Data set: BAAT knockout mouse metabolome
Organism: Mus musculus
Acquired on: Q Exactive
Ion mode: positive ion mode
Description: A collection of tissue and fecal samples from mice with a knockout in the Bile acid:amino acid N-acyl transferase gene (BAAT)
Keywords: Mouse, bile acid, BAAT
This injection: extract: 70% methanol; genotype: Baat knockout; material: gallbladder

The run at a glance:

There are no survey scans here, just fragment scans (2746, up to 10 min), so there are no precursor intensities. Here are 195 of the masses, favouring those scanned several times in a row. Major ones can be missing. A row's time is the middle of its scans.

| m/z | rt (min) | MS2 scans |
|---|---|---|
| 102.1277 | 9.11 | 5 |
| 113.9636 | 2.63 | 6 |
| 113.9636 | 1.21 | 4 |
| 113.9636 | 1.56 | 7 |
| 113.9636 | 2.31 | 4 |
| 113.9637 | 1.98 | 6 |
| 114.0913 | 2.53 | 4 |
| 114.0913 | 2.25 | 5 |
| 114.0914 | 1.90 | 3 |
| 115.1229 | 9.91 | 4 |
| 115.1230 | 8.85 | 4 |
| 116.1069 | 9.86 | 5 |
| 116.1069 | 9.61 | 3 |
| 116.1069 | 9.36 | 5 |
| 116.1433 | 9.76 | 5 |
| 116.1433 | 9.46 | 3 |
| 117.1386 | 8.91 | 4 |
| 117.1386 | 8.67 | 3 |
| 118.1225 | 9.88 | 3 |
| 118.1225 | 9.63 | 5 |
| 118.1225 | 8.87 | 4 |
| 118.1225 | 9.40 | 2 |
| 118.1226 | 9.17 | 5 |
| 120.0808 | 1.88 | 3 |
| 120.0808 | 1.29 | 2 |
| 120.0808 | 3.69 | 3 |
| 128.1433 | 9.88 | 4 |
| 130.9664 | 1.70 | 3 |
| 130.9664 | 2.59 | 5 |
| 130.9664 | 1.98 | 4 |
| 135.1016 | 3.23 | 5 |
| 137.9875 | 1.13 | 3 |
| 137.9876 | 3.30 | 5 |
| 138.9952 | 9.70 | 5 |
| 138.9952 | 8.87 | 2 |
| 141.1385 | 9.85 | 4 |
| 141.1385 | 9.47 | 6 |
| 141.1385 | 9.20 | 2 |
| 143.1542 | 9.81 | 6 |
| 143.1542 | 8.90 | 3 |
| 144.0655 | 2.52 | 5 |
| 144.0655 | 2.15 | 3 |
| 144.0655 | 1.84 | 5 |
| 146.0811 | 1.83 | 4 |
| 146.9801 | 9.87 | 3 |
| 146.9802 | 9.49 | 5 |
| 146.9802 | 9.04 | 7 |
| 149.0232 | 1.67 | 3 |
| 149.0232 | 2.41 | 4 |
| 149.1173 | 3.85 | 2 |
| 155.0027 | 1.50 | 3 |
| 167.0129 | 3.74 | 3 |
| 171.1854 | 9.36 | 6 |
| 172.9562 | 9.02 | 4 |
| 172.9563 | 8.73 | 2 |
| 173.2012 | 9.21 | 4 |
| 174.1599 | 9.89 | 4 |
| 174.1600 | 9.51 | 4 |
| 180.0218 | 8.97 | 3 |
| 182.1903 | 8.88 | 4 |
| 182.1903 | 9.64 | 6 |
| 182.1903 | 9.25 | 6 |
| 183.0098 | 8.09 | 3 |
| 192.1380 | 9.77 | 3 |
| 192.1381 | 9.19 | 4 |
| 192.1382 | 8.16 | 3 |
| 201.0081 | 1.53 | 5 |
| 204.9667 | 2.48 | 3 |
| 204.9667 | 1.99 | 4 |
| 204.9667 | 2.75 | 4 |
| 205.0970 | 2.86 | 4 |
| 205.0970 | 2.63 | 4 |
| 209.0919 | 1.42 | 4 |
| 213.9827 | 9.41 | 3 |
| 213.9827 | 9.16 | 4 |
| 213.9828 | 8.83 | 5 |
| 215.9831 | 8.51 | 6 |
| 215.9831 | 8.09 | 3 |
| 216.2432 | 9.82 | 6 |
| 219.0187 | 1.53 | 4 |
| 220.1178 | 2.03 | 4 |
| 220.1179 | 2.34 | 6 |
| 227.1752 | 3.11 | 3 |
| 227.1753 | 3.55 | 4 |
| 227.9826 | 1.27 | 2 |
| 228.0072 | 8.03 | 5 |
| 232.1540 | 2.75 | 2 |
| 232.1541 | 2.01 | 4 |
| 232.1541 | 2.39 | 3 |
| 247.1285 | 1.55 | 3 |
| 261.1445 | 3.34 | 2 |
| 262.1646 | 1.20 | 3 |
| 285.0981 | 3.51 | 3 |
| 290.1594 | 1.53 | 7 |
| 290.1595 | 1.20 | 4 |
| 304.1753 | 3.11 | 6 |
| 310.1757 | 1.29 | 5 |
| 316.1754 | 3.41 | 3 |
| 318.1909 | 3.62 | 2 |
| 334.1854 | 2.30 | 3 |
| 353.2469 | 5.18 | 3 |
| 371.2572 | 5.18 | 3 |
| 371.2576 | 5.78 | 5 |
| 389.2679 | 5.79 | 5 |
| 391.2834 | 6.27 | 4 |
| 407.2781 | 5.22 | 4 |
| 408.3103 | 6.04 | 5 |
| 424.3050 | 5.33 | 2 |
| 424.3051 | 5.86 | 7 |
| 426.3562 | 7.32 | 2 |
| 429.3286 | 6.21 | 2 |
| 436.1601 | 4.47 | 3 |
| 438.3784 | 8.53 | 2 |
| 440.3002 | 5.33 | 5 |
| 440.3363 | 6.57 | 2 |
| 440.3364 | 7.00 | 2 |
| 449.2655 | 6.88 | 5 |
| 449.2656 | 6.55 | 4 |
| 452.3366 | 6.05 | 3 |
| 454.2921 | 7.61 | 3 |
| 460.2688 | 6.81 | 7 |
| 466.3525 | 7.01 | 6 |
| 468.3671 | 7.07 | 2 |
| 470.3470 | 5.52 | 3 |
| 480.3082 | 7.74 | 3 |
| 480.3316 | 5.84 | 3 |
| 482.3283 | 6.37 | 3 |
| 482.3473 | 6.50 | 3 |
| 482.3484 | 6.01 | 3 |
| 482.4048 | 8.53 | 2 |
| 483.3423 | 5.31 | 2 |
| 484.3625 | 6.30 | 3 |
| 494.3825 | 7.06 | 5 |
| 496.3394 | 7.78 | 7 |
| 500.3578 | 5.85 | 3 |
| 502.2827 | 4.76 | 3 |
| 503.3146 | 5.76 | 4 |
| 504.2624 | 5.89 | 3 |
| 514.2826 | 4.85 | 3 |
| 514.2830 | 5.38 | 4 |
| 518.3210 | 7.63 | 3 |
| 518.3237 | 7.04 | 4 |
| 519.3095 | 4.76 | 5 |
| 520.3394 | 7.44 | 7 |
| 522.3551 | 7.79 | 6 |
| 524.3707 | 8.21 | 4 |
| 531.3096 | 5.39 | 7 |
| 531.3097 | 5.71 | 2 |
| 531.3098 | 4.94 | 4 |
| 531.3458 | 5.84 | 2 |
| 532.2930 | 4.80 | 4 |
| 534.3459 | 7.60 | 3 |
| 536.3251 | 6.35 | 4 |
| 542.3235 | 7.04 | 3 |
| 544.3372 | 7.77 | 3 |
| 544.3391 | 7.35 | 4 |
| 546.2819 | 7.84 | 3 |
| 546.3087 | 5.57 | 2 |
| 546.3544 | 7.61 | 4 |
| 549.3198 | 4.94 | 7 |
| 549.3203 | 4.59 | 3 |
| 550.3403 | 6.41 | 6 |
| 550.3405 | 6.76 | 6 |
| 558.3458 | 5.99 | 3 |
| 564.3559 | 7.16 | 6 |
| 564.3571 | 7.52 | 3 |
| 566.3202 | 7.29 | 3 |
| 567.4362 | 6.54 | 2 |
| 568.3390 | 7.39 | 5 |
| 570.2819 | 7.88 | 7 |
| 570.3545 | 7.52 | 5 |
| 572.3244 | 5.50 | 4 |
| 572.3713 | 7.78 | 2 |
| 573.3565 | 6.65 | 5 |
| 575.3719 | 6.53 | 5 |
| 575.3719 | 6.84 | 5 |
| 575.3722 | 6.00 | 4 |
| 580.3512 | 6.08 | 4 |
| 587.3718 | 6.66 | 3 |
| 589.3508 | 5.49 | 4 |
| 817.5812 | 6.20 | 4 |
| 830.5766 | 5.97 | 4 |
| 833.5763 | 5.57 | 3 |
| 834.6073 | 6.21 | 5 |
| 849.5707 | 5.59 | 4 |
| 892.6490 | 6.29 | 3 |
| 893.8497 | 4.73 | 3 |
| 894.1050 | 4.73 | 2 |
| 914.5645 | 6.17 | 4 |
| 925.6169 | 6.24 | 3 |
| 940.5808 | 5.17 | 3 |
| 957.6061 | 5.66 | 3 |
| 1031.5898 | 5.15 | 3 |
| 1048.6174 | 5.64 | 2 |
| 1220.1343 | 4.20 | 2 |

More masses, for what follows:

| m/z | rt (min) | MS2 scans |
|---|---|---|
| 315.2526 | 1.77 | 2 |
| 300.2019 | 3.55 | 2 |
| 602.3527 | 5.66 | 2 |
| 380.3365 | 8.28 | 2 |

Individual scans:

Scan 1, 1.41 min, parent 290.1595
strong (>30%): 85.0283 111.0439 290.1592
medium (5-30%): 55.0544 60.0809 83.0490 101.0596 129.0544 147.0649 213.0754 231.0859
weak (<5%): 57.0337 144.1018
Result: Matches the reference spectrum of CAR 6:1;O2: C13H23NO6, ion [M+H]+.
Assigned peaks:
- 55.0544 C4H7+
- 57.0337 C3H5O+
- 60.0809 C3H10N+
- 83.0490 C5H7O+
- 85.0283 C4H5O2+
- 101.0596 C5H9O2+
- 111.0439 C6H7O2+
- 129.0544 C6H9O3+
- 144.1018 C7H14NO2+
- 213.0754 C10H13O5+
- 231.0859 C10H15O6+ (C3H9N lost)
- 290.1592 C13H24NO6+ precursor

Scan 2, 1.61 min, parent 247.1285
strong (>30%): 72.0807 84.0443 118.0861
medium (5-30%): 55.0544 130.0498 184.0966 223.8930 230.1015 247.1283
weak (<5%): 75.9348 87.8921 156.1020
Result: Likely gamma-glutamylvaline, CC(C)C(NC(=O)CCC(N)C(=O)O)C(=O)O (C10H18N2O5, [M+H]+). Estimated probability 0.71. Likely class: Carboxylic acids and derivatives.
Assigned peaks:
- 55.0544 C4H7+
- 72.0807 C4H10N+ valine immonium
- 84.0443 C4H6NO+
- 118.0861 C5H12NO2+ (*NC(C(=O)O)C(C)C)
- 130.0498 C5H8NO3+ (*C(=O)CCC(N)C(=O)O)
- 184.0966 C9H14NO3+ (CH5NO2 lost)
- 230.1015 C10H16NO5+ (NH3 lost)
- 247.1283 C10H19N2O5+ precursor
Structure candidates for C10H18N2O5 [M+H]+, most likely first:
- 0.71 gamma-glutamylvaline, CC(C)C(NC(=O)CCC(N)C(=O)O)C(=O)O
- 0.04 2-amino-5-[[(1S)-1-carboxybutyl]amino]-5-oxopentanoic acid, CCCC(NC(=O)CCC(N)C(=O)O)C(=O)O
- 0.25 something else

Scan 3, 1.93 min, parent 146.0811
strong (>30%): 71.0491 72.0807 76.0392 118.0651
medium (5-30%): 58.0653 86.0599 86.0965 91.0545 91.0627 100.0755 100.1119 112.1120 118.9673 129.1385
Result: Tentatively N-Isobutyrylglycine, CC(C)C(=O)NCC(=O)O (C6H11NO3, [M+H]+). Estimated probability 0.66.
Assigned peaks:
- 58.0653 C3H8N+ (C3H4O3 lost)
- 71.0491 C4H7O+ (C2H5NO2 lost)
- 72.0807 C4H10N+ (C2H2O3 lost)
- 76.0392 C2H6NO2+ (C4H6O lost)
- 86.0599 C4H8NO+ (C2H4O2 lost)
- 100.0755 C5H10NO+ (CH2O2 lost)
Structure candidates for C6H11NO3 [M+H]+, most likely first:
- 0.66 N-Isobutyrylglycine, CC(C)C(=O)NCC(=O)O
- 0.07 N-butyrylglycine, CCCC(=O)NCC(=O)O
- 0.27 something else

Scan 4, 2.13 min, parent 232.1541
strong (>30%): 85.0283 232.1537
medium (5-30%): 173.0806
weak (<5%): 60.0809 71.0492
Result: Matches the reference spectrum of CAR 4:0: C11H22NO4, ion [M]+.
Assigned peaks:
- 60.0809 C3H10N+
- 71.0492 C4H7O+
- 85.0283 C4H5O2+
- 173.0806 C8H13O4+ (C3H9N lost)
- 232.1537 C11H22NO4+ precursor

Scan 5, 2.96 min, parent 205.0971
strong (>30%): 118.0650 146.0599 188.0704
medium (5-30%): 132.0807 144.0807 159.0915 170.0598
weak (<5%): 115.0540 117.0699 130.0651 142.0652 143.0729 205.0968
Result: [M+H]+, C11H12N2O2, NC(Cc1c[nH]c2ccccc12)C(=O)O, Tryptophan [level 2].
Assigned peaks:
- 115.0540 C9H7+ (C2H6N2O2 lost)
- 117.0699 C9H9+ (C2H4N2O2 lost)
- 118.0650 C8H8N+ (*c1c[nH]c2ccccc12)
- 130.0651 C9H8N+ indolylmethyl (quinolinium)
- 132.0807 C9H10N+ (*Cc1c[nH]c2ccccc12)
- 142.0652 C10H8N+ (CH5NO2 lost)
- 144.0807 C10H10N+ (CH3NO2 lost)
- 146.0599 C9H8NO+ (C2H5NO lost)
- 159.0915 C10H11N2+ tryptophan immonium
- 170.0598 C11H8NO+ (H2O + NH3 lost)
- 188.0704 C11H10NO2+ (NH3 lost)
- 205.0968 C11H13N2O2+ precursor

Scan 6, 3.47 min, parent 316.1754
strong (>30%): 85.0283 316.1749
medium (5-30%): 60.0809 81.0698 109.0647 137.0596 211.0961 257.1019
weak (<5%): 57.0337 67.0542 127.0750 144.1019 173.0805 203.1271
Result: Lipid: CAR 8:2;O2 (C15H25NO6, [M+H]+). The places of the oxygens and of any double bond are not determined.
Assigned peaks:
- 60.0809 C3H10N+
- 81.0698 C6H9+
- 85.0283 C4H5O2+
- 109.0647 C7H9O+
- 137.0596 C8H9O2+
- 144.1019 C7H14NO2+
- 211.0961 C11H15O4+
- 257.1019 C12H17O6+ (C3H9N lost)
- 316.1749 C15H26NO6+ precursor

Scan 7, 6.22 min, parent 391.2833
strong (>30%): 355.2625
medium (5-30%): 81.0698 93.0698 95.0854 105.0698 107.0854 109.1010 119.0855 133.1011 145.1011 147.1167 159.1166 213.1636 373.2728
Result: cholic acid, C24H40O5, [M+H-H2O]+, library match (level 2). SMILES C1C2C(C(O)CC3CC(O)CCC32C)C2CCC(C(C)CCC(=O)O)C2(C)C1O.
Assigned peaks:
- 81.0698 C6H9+
- 93.0698 C7H9+
- 95.0854 C7H11+
- 105.0698 C8H9+
- 107.0854 C8H11+
- 109.1010 C8H13+
- 119.0855 C9H11+
- 133.1011 C10H13+
- 145.1011 C11H13+
- 147.1167 C11H15+
- 159.1166 C12H15+
- 213.1636 C16H21+
- 355.2625 C24H35O2+ (2 H2O lost)
- 373.2728 C24H37O3+ (H2O lost)

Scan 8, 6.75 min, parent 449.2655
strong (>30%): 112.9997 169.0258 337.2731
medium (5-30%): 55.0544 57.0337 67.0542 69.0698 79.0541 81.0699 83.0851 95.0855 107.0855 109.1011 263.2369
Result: Tentatively CCCCCC=CCC=CCCCCCCCC(=O)OCC(O)COP(=O)(O)OC or a related isomer (C22H41O7P, [M+H]+). Estimated probability 0.54.
Assigned peaks:
- 55.0544 C4H7+
- 57.0337 C3H5O+
- 67.0542 C5H7+
- 69.0698 C5H9+
- 79.0541 C6H7+
- 81.0699 C6H9+
- 83.0851 C6H11+
- 95.0855 C7H11+
- 107.0855 C8H11+
- 109.1011 C8H13+
- 112.9997 CH6O4P+
- 169.0258 C4H10O5P+
- 263.2369 C18H31O+
- 337.2731 C21H37O3+

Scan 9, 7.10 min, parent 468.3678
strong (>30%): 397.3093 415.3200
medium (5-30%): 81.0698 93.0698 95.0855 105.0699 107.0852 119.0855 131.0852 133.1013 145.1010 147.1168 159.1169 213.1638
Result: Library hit: trihydroxycholestanoic acid; C27H46O5; [M+NH4]+; C12(C)C(O)CC3C(C(O)CC4CC(O)CCC43C)C1CCC2C(C)CCCC(C)C(=O)O.
Assigned peaks:
- 81.0698 C6H9+
- 93.0698 C7H9+
- 95.0855 C7H11+
- 105.0699 C8H9+
- 107.0852 C8H11+
- 119.0855 C9H11+
- 131.0852 C10H11+
- 133.1013 C10H13+
- 145.1010 C11H13+
- 147.1168 C11H15+
- 159.1169 C12H15+
- 213.1638 C16H21+
- 397.3093 C27H41O2+
- 415.3200 C27H43O3+ (2 H2O + NH3 lost)

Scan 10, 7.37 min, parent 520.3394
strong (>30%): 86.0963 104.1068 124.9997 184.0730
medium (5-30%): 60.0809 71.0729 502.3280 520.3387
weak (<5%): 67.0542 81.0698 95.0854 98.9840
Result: [M+H]+ of LPC 18:2, C26H50NO7P (rule-based lipid annotation).
Assigned peaks:
- 60.0809 C3H10N+
- 86.0963 C5H12N+
- 104.1068 C5H14NO+
- 124.9997 C2H6O4P+
- 184.0730 C5H15NO4P+
- 502.3280 C26H49NO6P+ (H2O lost)
- 520.3387 C26H51NO7P+ precursor

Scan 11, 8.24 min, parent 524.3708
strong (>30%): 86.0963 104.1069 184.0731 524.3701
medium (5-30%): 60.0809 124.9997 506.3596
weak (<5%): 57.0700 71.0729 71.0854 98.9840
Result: Level 3: LPC 18:0 | C26H54NO7P | [M+H]+.
Assigned peaks:
- 60.0809 C3H10N+
- 86.0963 C5H12N+
- 104.1069 C5H14NO+
- 124.9997 C2H6O4P+
- 184.0731 C5H15NO4P+
- 506.3596 C26H53NO6P+ (H2O lost)
- 524.3701 C26H55NO7P+ precursor

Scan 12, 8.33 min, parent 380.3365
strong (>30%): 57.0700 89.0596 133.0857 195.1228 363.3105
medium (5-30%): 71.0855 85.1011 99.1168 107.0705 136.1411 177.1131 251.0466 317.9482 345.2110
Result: [M+NH4]+ of C20H42O5; probably 3,6,9,12-Tetraoxatetracosan-1-ol, CCCCCCCCCCCCOCCOCCOCCOCCO or a near isomer. Estimated probability 0.78. Likely class: Organooxygen compounds.
Assigned peaks:
- 57.0700 C4H9+
- 71.0855 C5H11+
- 85.1011 C6H13+
- 99.1168 C7H15+
- 107.0705 C4H11O3+
- 195.1228 C8H19O5+
- 363.3105 C20H43O5+ (NH3 lost)

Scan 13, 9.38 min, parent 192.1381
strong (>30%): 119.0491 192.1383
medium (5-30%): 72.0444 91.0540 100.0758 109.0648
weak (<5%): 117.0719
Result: [M+H]+, C12H17NO, CCN(CC)C(=O)c1cccc(C)c1, DEET [level 2].
Assigned peaks:
- 72.0444 C3H6NO+
- 91.0540 C7H7+ (*c1cccc(C)c1)
- 100.0758 C5H10NO+ (*C(=O)N(CC)CC)
- 109.0648 C7H9O+ (C5H9N lost)
- 119.0491 C8H7O+ (*C(=O)c1cccc(C)c1)
- 192.1383 C12H18NO+ precursor

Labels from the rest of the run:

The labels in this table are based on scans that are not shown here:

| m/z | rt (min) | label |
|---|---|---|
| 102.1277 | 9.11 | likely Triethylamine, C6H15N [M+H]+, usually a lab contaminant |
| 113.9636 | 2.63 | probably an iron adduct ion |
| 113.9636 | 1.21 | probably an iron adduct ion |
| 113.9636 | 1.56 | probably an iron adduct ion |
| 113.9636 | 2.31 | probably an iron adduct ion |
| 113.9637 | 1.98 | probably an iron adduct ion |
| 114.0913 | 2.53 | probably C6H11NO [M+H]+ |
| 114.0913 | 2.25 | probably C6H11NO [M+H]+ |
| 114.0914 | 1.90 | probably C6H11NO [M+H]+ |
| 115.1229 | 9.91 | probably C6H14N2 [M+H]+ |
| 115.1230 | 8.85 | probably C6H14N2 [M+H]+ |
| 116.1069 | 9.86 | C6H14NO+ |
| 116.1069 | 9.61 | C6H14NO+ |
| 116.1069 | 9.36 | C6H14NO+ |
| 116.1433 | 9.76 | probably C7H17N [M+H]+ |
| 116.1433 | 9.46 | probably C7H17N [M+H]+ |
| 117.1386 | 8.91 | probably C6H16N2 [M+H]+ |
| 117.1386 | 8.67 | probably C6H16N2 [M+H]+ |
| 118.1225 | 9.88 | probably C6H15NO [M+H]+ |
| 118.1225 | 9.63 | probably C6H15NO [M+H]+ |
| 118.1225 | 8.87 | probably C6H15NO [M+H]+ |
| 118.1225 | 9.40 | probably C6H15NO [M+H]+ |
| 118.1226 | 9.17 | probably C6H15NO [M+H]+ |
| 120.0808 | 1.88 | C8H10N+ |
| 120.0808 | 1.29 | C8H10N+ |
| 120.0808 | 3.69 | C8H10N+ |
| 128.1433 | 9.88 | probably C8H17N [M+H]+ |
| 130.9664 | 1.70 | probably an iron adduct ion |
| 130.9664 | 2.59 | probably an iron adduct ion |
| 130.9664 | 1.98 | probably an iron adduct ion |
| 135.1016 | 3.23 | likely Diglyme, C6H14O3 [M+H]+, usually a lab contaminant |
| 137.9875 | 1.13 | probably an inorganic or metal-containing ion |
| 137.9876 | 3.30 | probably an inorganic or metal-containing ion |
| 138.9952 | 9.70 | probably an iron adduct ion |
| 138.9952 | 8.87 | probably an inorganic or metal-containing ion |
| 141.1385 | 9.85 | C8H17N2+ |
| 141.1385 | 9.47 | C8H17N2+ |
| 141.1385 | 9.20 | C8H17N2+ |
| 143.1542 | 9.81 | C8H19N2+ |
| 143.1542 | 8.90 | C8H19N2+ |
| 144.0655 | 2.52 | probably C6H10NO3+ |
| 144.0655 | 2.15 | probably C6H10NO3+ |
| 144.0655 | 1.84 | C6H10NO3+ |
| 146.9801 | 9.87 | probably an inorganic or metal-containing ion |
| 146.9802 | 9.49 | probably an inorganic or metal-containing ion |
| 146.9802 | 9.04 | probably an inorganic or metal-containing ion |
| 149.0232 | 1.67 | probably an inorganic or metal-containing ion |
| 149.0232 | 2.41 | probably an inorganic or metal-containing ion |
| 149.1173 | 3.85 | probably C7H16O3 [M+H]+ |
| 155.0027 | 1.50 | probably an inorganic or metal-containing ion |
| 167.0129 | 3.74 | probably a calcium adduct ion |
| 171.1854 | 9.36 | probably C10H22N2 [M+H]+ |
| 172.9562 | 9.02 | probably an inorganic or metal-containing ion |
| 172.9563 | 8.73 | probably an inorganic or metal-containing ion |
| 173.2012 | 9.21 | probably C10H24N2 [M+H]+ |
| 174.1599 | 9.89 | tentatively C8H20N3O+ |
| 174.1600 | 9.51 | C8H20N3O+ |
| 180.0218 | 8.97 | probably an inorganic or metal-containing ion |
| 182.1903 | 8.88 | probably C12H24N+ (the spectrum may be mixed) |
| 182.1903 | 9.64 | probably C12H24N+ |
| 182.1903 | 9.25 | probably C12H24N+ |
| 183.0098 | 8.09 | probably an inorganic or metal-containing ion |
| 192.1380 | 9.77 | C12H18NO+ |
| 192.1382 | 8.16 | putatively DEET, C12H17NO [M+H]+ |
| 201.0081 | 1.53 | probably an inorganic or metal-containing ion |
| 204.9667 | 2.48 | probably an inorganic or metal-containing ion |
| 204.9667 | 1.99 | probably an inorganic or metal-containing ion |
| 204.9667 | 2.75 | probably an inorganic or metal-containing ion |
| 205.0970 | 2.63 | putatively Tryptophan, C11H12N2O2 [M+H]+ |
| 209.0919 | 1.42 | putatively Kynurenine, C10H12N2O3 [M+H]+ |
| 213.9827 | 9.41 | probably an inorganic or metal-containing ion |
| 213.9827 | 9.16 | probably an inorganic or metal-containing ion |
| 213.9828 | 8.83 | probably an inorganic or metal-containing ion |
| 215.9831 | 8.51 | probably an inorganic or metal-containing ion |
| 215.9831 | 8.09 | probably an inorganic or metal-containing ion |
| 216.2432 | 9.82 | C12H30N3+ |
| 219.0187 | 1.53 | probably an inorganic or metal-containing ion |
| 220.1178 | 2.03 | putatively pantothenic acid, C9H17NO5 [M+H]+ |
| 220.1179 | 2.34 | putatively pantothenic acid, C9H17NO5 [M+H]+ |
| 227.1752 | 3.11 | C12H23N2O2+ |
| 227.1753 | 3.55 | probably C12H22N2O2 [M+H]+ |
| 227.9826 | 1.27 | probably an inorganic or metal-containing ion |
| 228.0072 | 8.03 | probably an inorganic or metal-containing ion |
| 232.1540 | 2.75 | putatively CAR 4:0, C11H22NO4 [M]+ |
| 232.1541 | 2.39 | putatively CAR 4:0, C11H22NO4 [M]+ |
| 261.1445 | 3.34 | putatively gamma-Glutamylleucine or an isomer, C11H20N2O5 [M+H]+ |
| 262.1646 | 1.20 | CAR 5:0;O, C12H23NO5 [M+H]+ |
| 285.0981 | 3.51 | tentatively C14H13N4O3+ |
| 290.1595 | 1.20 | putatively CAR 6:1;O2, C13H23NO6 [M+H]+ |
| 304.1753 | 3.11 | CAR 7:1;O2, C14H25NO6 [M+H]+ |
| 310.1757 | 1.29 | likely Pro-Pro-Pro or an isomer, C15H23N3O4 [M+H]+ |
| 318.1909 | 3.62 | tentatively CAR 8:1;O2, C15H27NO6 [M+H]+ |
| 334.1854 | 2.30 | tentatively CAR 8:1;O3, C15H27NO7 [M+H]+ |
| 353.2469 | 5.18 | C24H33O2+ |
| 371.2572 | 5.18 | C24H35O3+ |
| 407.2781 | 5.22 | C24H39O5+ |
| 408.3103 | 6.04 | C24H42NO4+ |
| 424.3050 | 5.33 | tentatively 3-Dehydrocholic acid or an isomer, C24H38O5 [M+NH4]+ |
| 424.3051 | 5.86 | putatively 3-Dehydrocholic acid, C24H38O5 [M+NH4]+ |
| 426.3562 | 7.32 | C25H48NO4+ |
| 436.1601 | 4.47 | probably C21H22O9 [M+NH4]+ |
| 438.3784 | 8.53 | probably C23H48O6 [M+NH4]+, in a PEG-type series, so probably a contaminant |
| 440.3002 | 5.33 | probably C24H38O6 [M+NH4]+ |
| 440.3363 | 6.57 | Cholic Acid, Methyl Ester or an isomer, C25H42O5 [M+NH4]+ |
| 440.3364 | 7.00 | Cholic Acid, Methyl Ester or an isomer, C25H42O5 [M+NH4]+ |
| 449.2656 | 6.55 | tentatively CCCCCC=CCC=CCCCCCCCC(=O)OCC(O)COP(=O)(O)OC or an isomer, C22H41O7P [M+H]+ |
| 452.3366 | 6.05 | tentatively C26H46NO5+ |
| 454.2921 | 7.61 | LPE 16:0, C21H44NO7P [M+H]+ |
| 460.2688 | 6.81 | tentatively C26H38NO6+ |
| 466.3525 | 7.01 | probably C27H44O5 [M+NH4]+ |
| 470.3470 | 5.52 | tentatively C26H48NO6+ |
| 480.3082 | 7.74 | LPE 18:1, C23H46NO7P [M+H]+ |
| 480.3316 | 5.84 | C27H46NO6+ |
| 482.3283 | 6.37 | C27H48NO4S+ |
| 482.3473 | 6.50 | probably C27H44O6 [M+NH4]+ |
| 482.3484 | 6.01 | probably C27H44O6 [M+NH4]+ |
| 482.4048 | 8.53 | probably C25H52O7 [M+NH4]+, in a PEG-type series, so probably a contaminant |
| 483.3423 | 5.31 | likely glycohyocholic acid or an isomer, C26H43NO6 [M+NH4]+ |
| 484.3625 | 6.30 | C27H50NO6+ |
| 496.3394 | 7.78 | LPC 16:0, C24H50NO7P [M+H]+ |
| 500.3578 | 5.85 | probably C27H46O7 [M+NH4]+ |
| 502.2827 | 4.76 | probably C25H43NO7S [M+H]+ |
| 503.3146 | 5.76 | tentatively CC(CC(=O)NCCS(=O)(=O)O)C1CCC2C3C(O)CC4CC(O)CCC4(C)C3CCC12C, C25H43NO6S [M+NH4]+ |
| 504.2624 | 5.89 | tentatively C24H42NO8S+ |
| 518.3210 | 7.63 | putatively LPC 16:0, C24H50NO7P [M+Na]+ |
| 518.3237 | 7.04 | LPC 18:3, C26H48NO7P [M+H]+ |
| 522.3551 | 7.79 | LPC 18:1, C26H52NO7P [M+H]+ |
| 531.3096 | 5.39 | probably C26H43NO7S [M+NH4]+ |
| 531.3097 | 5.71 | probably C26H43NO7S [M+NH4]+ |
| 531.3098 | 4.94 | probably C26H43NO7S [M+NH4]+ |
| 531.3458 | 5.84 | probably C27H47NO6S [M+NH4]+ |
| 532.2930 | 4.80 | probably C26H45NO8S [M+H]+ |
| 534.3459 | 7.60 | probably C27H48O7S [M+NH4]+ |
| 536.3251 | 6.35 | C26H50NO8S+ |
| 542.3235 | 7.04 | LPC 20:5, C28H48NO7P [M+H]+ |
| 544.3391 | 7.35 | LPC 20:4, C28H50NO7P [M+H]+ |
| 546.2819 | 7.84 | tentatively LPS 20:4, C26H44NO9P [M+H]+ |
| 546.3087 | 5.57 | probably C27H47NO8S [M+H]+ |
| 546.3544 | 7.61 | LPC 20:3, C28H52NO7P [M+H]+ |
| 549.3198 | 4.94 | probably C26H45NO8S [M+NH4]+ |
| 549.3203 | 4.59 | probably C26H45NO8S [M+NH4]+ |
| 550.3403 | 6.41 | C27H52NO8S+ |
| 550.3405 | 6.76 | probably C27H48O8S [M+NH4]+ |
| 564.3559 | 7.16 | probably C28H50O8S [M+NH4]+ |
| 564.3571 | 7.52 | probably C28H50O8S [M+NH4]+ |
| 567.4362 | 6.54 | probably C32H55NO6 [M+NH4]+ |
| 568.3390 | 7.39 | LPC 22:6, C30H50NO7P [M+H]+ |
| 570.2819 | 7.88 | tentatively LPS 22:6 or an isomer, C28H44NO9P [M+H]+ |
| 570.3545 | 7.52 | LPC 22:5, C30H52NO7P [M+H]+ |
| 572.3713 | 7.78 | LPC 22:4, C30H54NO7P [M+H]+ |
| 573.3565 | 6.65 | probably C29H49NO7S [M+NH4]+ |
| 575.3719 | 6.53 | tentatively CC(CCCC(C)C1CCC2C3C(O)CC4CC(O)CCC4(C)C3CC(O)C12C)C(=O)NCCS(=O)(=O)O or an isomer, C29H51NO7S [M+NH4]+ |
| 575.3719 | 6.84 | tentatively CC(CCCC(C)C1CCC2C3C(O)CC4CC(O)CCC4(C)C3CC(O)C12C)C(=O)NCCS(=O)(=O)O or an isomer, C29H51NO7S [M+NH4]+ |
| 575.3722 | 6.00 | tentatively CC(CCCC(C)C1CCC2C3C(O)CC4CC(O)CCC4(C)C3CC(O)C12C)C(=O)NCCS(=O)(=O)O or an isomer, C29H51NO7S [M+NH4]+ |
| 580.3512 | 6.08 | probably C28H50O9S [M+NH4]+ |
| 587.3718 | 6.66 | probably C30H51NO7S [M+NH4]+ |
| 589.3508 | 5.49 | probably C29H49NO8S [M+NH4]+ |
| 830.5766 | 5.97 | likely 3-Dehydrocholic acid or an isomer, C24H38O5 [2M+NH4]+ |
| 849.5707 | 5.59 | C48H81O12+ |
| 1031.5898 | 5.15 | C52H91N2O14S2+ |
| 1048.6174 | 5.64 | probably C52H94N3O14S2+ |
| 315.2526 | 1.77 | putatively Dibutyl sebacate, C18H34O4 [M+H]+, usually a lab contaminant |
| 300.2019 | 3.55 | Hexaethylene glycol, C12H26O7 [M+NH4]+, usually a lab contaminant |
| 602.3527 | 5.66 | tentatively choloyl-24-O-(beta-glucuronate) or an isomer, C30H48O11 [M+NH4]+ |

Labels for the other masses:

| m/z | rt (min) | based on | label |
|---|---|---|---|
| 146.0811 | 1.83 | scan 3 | tentatively N-Isobutyrylglycine, C6H11NO3 [M+H]+ |
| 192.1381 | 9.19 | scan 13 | putatively DEET, C12H17NO [M+H]+ |
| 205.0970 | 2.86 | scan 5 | putatively Tryptophan, C11H12N2O2 [M+H]+ |
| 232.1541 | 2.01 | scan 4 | putatively CAR 4:0, C11H22NO4 [M]+ |
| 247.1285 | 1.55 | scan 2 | likely gamma-glutamylvaline, C10H18N2O5 [M+H]+ |
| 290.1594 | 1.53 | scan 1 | putatively CAR 6:1;O2, C13H23NO6 [M+H]+ |
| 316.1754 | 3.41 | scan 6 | CAR 8:2;O2, C15H25NO6 [M+H]+ |
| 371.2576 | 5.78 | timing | probably [M+H-2H2O]+ of the molecule that gives 424.3051 (putatively 3-Dehydrocholic acid) |
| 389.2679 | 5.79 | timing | probably [M+H-H2O]+ of the molecule that gives 424.3051 (putatively 3-Dehydrocholic acid) |
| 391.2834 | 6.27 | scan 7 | putatively cholic acid, C24H40O5 [M+H-H2O]+ |
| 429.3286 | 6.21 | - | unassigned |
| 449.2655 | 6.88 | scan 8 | tentatively CCCCCC=CCC=CCCCCCCCC(=O)OCC(O)COP(=O)(O)OC or an isomer, C22H41O7P [M+H]+ |
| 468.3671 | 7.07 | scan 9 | putatively trihydroxycholestanoic acid, C27H46O5 [M+NH4]+ |
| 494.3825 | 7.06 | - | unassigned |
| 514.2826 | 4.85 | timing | probably [M+H-H2O]+ of the molecule that gives 532.2930 (C26H45NO8S) |
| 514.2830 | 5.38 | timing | probably [M+H]+ of the molecule that gives 531.3096 (C26H43NO7S) |
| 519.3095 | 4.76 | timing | probably [M+NH4]+ of the molecule that gives 502.2827 (C25H43NO7S) |
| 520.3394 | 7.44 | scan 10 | LPC 18:2, C26H50NO7P [M+H]+ |
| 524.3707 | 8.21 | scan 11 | LPC 18:0, C26H54NO7P [M+H]+ |
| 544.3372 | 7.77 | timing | probably [M+Na]+ of the molecule that gives 522.3551 (LPC 18:1) |
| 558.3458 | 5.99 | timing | probably [M+H]+ of the molecule that gives 575.3722 (C29H51NO7S) |
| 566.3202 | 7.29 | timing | probably [M+Na]+ of the molecule that gives 544.3391 (LPC 20:4) |
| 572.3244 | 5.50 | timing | probably [M+H]+ of the molecule that gives 589.3508 (C29H49NO8S) |
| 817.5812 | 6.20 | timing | probably [2M+H]+ of the molecule that gives 391.2834 (putatively cholic acid) |
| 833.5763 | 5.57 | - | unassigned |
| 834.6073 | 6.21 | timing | probably [2M+NH4]+ of the molecule that gives 391.2834 (putatively cholic acid) |
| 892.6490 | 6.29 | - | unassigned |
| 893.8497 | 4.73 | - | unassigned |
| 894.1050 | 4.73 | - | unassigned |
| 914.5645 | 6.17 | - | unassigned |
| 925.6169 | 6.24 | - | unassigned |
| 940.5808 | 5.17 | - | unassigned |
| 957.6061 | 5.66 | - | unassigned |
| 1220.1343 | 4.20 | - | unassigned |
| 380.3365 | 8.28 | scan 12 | likely 3,6,9,12-Tetraoxatetracosan-1-ol or an isomer, C20H42O5 [M+NH4]+, usually a lab contaminant |

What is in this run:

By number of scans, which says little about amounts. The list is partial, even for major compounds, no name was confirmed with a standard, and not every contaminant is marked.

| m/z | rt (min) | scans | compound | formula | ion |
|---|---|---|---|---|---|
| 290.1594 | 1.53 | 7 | putatively CAR 6:1;O2 | C13H23NO6 | [M+H]+ |
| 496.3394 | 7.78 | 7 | LPC 16:0 | C24H50NO7P | [M+H]+ |
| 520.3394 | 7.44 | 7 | LPC 18:2 | C26H50NO7P | [M+H]+ |
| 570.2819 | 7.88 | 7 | tentatively LPS 22:6 or an isomer | C28H44NO9P | [M+H]+ |
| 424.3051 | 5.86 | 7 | putatively 3-Dehydrocholic acid | C24H38O5 | [M+NH4]+ |
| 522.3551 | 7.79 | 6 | LPC 18:1 | C26H52NO7P | [M+H]+ |
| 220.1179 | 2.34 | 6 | putatively pantothenic acid | C9H17NO5 | [M+H]+ |
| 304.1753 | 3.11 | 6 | CAR 7:1;O2 | C14H25NO6 | [M+H]+ |
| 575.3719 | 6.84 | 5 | tentatively CC(CCCC(C)C1CCC2C3C(O)CC4CC(O)CCC4(C)C3CC(O)C12C)C(=O)NCCS(=O)(=O)O or an isomer | C29H51NO7S | [M+NH4]+ |
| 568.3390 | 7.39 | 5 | LPC 22:6 | C30H50NO7P | [M+H]+ |
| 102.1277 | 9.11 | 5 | likely Triethylamine, usually a lab contaminant | C6H15N | [M+H]+ |
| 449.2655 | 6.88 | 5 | tentatively CCCCCC=CCC=CCCCCCCCC(=O)OCC(O)COP(=O)(O)OC or an isomer | C22H41O7P | [M+H]+ |
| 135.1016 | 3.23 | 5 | likely Diglyme, usually a lab contaminant | C6H14O3 | [M+H]+ |
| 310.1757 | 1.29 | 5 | likely Pro-Pro-Pro or an isomer | C15H23N3O4 | [M+H]+ |
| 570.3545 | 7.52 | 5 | LPC 22:5 | C30H52NO7P | [M+H]+ |
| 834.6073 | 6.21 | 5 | putatively cholic acid | C24H40O5 | probably [2M+NH4]+ |
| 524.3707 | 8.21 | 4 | LPC 18:0 | C26H54NO7P | [M+H]+ |
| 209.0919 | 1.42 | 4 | putatively Kynurenine | C10H12N2O3 | [M+H]+ |
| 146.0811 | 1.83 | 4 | tentatively N-Isobutyrylglycine | C6H11NO3 | [M+H]+ |
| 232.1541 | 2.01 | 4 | putatively CAR 4:0 | C11H22NO4 | [M]+ |
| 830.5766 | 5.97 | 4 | likely 3-Dehydrocholic acid or an isomer | C24H38O5 | [2M+NH4]+ |
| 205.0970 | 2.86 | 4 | putatively Tryptophan | C11H12N2O2 | [M+H]+ |
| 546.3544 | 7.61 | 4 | LPC 20:3 | C28H52NO7P | [M+H]+ |
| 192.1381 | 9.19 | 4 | putatively DEET | C12H17NO | [M+H]+ |
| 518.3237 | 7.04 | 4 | LPC 18:3 | C26H48NO7P | [M+H]+ |
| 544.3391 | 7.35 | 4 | LPC 20:4 | C28H50NO7P | [M+H]+ |
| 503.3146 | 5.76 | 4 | tentatively CC(CC(=O)NCCS(=O)(=O)O)C1CCC2C3C(O)CC4CC(O)CCC4(C)C3CCC12C | C25H43NO6S | [M+NH4]+ |
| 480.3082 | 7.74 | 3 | LPE 18:1 | C23H46NO7P | [M+H]+ |
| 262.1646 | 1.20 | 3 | CAR 5:0;O | C12H23NO5 | [M+H]+ |
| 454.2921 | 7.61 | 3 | LPE 16:0 | C21H44NO7P | [M+H]+ |
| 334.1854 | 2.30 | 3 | tentatively CAR 8:1;O3 | C15H27NO7 | [M+H]+ |
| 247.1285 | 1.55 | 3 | likely gamma-glutamylvaline | C10H18N2O5 | [M+H]+ |
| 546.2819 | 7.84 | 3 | tentatively LPS 20:4 | C26H44NO9P | [M+H]+ |
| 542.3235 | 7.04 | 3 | LPC 20:5 | C28H48NO7P | [M+H]+ |
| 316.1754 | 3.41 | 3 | CAR 8:2;O2 | C15H25NO6 | [M+H]+ |
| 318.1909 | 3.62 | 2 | tentatively CAR 8:1;O2 | C15H27NO6 | [M+H]+ |
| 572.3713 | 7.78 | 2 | LPC 22:4 | C30H54NO7P | [M+H]+ |
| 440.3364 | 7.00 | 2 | Cholic Acid, Methyl Ester or an isomer | C25H42O5 | [M+NH4]+ |
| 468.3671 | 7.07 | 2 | putatively trihydroxycholestanoic acid | C27H46O5 | [M+NH4]+ |
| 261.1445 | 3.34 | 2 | putatively gamma-Glutamylleucine or an isomer | C11H20N2O5 | [M+H]+ |
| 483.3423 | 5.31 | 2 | likely glycohyocholic acid or an isomer | C26H43NO6 | [M+NH4]+ |
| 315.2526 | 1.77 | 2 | putatively Dibutyl sebacate, usually a lab contaminant | C18H34O4 | [M+H]+ |
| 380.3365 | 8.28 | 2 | likely 3,6,9,12-Tetraoxatetracosan-1-ol or an isomer, usually a lab contaminant | C20H42O5 | [M+NH4]+ |
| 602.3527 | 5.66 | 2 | tentatively choloyl-24-O-(beta-glucuronate) or an isomer | C30H48O11 | [M+NH4]+ |
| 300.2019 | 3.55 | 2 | Hexaethylene glycol, usually a lab contaminant | C12H26O7 | [M+NH4]+ |